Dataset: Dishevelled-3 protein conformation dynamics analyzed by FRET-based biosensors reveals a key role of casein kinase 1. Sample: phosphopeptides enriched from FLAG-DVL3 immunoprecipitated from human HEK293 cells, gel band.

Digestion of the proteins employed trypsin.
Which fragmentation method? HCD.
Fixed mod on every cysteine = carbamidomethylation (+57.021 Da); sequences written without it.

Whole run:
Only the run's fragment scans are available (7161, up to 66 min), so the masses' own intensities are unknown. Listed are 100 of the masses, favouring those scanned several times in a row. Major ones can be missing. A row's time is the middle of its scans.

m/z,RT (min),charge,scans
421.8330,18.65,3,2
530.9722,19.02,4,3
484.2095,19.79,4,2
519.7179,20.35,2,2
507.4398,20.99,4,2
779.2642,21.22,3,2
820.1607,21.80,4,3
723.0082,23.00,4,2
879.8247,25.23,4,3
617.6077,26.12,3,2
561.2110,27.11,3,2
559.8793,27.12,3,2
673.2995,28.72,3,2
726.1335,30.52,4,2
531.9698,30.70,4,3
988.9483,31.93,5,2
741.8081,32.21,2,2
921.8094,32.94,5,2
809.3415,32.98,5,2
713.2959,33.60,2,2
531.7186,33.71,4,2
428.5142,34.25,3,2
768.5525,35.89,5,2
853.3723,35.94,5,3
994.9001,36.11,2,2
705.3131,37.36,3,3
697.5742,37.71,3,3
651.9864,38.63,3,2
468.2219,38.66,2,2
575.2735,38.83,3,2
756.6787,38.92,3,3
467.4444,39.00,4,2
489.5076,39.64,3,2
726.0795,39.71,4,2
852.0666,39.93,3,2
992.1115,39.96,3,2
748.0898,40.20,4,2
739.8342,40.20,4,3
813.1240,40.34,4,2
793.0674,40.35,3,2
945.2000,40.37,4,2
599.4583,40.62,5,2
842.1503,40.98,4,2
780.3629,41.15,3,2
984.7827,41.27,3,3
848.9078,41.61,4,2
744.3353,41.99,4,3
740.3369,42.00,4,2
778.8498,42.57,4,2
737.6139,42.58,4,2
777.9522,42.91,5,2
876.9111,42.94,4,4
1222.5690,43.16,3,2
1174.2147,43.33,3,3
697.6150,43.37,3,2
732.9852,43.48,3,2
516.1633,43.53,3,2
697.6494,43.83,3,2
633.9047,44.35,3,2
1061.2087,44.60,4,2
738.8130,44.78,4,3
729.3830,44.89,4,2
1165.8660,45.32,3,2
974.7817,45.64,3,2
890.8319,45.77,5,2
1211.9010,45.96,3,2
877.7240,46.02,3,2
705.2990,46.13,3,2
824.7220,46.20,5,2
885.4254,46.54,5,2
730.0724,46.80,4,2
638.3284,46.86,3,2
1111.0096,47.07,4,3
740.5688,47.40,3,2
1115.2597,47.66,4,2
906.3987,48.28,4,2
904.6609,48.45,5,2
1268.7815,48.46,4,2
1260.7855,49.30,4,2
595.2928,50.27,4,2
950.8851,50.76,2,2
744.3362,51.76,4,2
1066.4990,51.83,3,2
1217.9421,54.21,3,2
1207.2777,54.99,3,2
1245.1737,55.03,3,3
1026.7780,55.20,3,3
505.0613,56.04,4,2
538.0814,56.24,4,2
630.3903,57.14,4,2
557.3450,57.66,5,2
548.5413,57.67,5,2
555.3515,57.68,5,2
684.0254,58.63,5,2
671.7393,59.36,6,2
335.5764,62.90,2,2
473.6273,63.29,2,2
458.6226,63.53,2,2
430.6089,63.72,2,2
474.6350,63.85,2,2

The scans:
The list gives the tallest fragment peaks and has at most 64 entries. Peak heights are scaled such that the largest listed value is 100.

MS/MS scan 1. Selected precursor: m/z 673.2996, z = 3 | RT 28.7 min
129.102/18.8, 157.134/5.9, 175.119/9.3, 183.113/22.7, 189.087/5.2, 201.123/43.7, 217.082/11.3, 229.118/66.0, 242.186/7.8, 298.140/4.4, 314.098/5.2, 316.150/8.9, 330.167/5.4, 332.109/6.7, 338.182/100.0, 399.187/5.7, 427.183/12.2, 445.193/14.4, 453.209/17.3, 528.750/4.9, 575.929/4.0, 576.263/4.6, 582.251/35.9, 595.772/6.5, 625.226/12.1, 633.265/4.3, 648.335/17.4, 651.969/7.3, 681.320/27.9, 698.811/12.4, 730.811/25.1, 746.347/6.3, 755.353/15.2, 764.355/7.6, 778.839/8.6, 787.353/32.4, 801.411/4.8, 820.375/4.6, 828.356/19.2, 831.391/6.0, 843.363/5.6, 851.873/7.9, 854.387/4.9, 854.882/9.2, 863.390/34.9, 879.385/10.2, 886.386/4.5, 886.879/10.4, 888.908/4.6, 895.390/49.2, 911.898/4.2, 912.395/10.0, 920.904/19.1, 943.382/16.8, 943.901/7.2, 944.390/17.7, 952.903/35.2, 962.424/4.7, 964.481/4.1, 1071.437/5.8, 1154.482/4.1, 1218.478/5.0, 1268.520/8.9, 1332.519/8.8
Possible identities:
1) LDSELKNM(+15.99)QDM(+15.99)VEDYR - confident
Protein: Keratin, type II cytoskeletal 1 (KRT1, P04264) (or a close relative), a common contaminant
Peak assignments:
y1	175.119
y2	338.182
y3	453.209
y4	582.251
y5	681.320
y6	828.356
y7	943.382
y8	1071.437
y9	1218.478
y10	1332.519
y11(2+)	730.811
y12(2+)	787.353
y13(2+)	851.873
y14(2+)	895.390
y15(2+)	952.903
b2	229.118
b3	316.150
b4	445.193
b10(2+)	595.772
y6-64	764.355
y7-64	879.385
y9-64	1154.482
y10-64	1268.520
y11-64(2+)	698.811
y12-64(2+)	755.353
y12-17(2+)	778.839
y13-17(2+)	843.363
y14-64(2+)	863.390
y14-18(2+)	886.386
y14-17(2+)	886.879
y15-64(2+)	920.904
y15-18(2+)	943.901
y15-17(2+)	944.390
b3-18	298.140
b4-18	427.183
a2	201.123
prec-64(3+)	651.969
internal SE-28	189.087
internal SE	217.082
internal LK	242.186
internal DSE-18	314.098
internal SEL	330.167
internal DSE	332.109

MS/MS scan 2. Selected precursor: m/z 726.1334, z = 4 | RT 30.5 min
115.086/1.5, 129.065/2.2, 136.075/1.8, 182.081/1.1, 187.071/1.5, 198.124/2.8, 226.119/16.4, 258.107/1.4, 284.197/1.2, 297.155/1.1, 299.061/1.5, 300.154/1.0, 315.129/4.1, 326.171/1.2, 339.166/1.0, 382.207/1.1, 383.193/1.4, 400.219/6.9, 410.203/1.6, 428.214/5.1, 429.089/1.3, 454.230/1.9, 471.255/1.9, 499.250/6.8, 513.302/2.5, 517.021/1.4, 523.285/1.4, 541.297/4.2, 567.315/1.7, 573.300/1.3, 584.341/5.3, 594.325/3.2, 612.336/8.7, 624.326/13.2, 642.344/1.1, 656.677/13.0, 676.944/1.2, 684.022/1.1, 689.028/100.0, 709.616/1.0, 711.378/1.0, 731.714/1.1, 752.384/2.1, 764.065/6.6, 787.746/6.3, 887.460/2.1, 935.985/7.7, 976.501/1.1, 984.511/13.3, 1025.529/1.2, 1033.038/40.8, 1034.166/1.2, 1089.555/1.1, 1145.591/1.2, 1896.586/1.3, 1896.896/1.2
Possible identities:
1) GAEGILAPQPPPPQQHQERPGAAAIGSAR - probable
Protein: Ataxin-2-like protein (ATXN2L, Q8WWM7)
Peak assignments:
y13(2+)	642.344
y17(2+)	887.460
y18(2+)	935.985
y18(3+)	624.326
y19(2+)	984.511
y19(3+)	656.677
y20(2+)	1033.038
y20(3+)	689.028
y21(3+)	731.714
y22(2+)	1145.591
y22(3+)	764.065
y23(3+)	787.746
b2	129.065
b3	258.107
b4	315.129
b5	428.214
b6	541.297
b7	612.336
b5-18	410.203
b6-18	523.285
b7-18	594.325
a5	400.219
a6	513.302
a7	584.341
internal EG	187.071
internal PQ-28	198.124
internal PQ	226.119
internal GIL	284.197
internal APQ	297.155
internal EGI	300.154

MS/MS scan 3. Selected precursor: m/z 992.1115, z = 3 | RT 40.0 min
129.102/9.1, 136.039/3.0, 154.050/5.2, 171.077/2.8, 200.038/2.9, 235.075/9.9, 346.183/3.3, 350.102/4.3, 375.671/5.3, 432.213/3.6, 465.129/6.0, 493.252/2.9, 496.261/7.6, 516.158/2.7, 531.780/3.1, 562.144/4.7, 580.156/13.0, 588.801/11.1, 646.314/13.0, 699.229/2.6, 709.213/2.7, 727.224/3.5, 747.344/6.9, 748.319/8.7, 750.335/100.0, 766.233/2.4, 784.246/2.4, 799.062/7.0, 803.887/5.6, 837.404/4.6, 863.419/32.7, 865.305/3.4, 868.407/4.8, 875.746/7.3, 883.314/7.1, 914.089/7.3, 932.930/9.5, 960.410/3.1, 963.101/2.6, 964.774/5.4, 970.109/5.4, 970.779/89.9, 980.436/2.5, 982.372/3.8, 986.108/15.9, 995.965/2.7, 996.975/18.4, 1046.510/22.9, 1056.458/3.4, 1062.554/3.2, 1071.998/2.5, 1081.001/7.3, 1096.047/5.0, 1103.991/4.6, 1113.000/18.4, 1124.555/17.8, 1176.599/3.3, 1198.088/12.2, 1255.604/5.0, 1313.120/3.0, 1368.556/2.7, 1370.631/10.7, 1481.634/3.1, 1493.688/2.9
Possible identities:
1) SM(+15.99)DDDFGVVKEEISDDNAKLPCFNGR - confident
Protein: Segment polarity protein dishevelled homolog DVL-3 (DVL3, Q92997)
Peak assignments:
y3	346.183
y4	493.252
y6	750.335
y6(2+)	375.671
y7	863.419
y7(2+)	432.213
y8(2+)	496.261
y9	1062.554
y9(2+)	531.780
y10	1176.599
y10(2+)	588.801
y11(2+)	646.314
y13	1493.688
y13(2+)	747.344
y14(2+)	803.887
y15(2+)	868.407
y16(2+)	932.930
y17(2+)	996.975
y18(2+)	1046.510
y19(2+)	1096.047
y20(2+)	1124.555
y21(2+)	1198.088
y22(2+)	1255.604
y23(2+)	1313.120
y23(3+)	875.746
y24(2+)	1370.631
y24(3+)	914.089
y25(3+)	963.101
b2	235.075
b3	350.102
b4	465.129
b5	580.156
b6	727.224
b7	784.246
b8	883.314
b12	1368.556
b13	1481.634
b19(2+)	1056.458
b20(2+)	1113.000
b2-64	171.077
b5-64	516.158
b5-18	562.144
b6-18	709.213
b7-18	766.233
b8-18	865.305
b20-18(2+)	1103.991
a6	699.229
prec-64(3+)	970.779
prec-18(3+)	986.108

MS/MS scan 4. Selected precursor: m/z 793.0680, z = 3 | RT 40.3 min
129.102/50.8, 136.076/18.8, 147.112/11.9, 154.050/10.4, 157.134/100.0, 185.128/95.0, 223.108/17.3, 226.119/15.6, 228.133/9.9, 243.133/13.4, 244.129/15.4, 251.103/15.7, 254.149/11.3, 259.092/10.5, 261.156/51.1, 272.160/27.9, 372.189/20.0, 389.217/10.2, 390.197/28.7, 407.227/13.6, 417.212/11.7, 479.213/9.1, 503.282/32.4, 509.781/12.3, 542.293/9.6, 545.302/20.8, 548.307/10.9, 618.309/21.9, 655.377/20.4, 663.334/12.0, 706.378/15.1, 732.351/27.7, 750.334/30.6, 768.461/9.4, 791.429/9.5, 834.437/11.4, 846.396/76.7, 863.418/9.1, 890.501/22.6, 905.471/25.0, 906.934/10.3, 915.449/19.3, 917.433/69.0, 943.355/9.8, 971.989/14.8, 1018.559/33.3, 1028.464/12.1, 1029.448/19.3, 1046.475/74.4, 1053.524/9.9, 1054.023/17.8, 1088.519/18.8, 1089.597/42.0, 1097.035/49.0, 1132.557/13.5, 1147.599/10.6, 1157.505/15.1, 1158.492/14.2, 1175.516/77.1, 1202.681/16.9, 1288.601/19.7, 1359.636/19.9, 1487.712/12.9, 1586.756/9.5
Possible identities:
1) LASYLDKVQALEEANNDLENK - confident
Protein: Keratin, type I cytoskeletal 9 (KRT9, P35527) (or a close relative), a common contaminant
Peak assignments:
y1	147.112
y2	261.156
y3	390.197
y4	503.282
y5	618.309
y6	732.351
y7	846.396
y8	917.433
y9	1046.475
y10	1175.516
y11	1288.601
y12	1359.636
y14	1586.756
y16(2+)	915.449
y17(2+)	971.989
y18(2+)	1053.524
y19(2+)	1097.035
y20(2+)	1132.557
b2	185.128
b3	272.160
b5	548.307
b6	663.334
b7	791.429
b8	890.501
b9	1018.559
b9(2+)	509.781
b10	1089.597
b10(2+)	545.302
b11	1202.681
y1-18	129.102
y2-17	244.129
y3-18	372.189
y9-18	1028.464
y9-17	1029.448
y10-18	1157.505
y10-17	1158.492
y16-17(2+)	906.934
y19-17(2+)	1088.519
b3-18	254.149
b4-18	417.212
a2	157.134
internal SY-28	223.108
internal VQ	228.133
internal LE	243.133
internal SY	251.103
internal EE	259.092
internal SYLD	479.213
imm(Y)	136.076
y18(2+) isotope	1054.023

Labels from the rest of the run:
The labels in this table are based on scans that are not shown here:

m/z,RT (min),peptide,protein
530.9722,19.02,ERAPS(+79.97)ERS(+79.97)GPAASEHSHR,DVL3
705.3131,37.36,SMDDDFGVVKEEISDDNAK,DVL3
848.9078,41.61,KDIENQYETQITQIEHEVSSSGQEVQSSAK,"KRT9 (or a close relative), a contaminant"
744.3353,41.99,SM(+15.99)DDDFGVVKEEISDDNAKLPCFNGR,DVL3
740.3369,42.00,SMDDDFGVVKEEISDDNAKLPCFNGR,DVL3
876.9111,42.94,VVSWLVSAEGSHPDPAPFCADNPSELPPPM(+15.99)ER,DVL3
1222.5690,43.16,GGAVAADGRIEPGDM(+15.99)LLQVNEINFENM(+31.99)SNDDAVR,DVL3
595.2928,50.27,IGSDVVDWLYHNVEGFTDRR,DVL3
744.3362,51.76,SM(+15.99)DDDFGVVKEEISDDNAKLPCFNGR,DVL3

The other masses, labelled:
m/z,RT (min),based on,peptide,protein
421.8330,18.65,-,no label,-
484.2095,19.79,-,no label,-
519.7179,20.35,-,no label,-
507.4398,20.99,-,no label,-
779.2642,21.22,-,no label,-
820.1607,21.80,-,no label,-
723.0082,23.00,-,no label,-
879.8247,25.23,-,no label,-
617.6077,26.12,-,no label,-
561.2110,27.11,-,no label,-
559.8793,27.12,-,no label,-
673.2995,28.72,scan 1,LDSELKNM(+15.99)QDM(+15.99)VEDYR,"KRT1 (or a close relative), a contaminant"
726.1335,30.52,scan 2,GAEGILAPQPPPPQQHQERPGAAAIGSAR,ATXN2L
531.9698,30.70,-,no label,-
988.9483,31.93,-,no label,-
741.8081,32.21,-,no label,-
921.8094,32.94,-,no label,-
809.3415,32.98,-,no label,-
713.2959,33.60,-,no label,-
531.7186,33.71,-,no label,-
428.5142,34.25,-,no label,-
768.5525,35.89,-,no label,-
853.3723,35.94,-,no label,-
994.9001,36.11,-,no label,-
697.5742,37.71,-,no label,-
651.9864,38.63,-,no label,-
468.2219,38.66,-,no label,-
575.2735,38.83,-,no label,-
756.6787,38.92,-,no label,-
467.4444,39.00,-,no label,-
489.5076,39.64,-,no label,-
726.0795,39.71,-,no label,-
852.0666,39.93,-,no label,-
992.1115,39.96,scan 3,SM(+15.99)DDDFGVVKEEISDDNAKLPCFNGR,DVL3
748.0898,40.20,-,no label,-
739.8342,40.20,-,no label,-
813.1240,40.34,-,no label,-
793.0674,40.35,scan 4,LASYLDKVQALEEANNDLENK,"KRT9 (or a close relative), a contaminant"
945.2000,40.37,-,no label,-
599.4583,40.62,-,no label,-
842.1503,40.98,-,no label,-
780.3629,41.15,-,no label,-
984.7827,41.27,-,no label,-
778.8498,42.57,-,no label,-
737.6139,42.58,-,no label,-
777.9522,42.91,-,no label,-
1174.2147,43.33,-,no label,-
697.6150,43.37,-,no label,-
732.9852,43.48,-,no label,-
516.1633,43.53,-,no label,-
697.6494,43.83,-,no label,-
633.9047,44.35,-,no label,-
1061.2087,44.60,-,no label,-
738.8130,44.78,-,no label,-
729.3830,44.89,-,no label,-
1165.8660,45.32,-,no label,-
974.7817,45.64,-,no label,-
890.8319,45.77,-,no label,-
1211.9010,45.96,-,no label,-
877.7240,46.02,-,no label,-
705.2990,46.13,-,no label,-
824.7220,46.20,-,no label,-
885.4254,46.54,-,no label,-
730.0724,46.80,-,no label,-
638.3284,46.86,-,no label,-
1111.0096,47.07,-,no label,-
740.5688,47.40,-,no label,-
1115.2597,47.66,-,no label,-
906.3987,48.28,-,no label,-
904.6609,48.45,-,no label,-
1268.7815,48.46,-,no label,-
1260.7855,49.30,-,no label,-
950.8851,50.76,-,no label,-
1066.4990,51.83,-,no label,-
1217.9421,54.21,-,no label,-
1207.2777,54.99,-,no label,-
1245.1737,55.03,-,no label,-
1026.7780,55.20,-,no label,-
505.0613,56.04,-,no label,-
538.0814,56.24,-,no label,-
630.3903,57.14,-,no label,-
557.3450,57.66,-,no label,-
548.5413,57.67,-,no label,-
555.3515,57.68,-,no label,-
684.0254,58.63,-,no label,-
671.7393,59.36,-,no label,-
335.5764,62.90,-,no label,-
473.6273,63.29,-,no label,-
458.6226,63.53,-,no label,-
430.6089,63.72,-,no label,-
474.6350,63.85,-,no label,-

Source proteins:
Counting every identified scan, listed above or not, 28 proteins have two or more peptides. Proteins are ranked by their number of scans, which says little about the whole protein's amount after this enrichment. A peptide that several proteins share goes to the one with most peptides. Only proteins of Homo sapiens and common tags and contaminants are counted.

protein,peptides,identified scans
"Segment polarity protein dishevelled homolog DVL-3 (DVL3, Q92997)",109,320
"Trypsin (P00761, Sus scrofa), a common contaminant",14,29
"Keratin, type I cytoskeletal 9 (KRT9, P35527), a common contaminant",24,28
"Keratin, type II cytoskeletal 1 (KRT1, P04264), a common contaminant",27,27
"Albumin (ALB, P02769, Bos taurus), a common contaminant",20,21
"Ataxin-2-like protein (ATXN2L, Q8WWM7)",14,19
"Keratin, type I cytoskeletal 10 (KRT10, P13645), a common contaminant",13,19
"Chymotrypsinogen A (P00766, Bos taurus), a common contaminant",7,10
"Keratin, type II cytoskeletal 2 epidermal (KRT2, P35908), a common contaminant",7,8
"Alpha-S1-casein (CSN1S1, P02662, Bos taurus), a common contaminant",5,7
"Pre-mRNA-processing factor 40 homolog A (PRPF40A, O75400)",4,4
"RNA helicase aquarius (AQR, O60306)",4,4
"Ubiquitin-ribosomal protein eL40 fusion protein (UBA52, P62987) (or a close relative)",3,4
"Alpha-S2-casein (CSN1S2, P02663, Bos taurus), a common contaminant",3,4
"Leucine-rich PPR motif-containing protein, mitochondrial (LRPPRC, P42704)",3,3
"Mitogen-activated protein kinase kinase kinase kinase 4 (MAP4K4, O95819)",3,3
"Histone H2A type 1-A (H2AC1, Q96QV6) (or a close relative)",2,2
"RNA-binding protein 15 (RBM15, Q96T37)",2,2
"Eukaryotic translation initiation factor 3 subunit A (EIF3A, Q14152)",2,2
"Cytoplasmic FMR1-interacting protein 2 (CYFIP2, Q96F07)",2,2
"Structural maintenance of chromosomes protein 2 (SMC2, O95347)",2,2
"Splicing factor 3B subunit 2 (SF3B2, Q13435)",2,2
"Splicing factor 3B subunit 3 (SF3B3, Q15393)",2,2
"SAFB-like transcription modulator (SLTM, Q9NWH9)",2,2
"Insulin receptor substrate 4 (IRS4, O14654)",2,2
"Structural maintenance of chromosomes protein 1A (SMC1A, Q14683)",2,2
"Bcl-2-associated transcription factor 1 (BCLAF1, Q9NYF8)",2,2
"RNA-binding protein 25 (RBM25, P49756)",2,2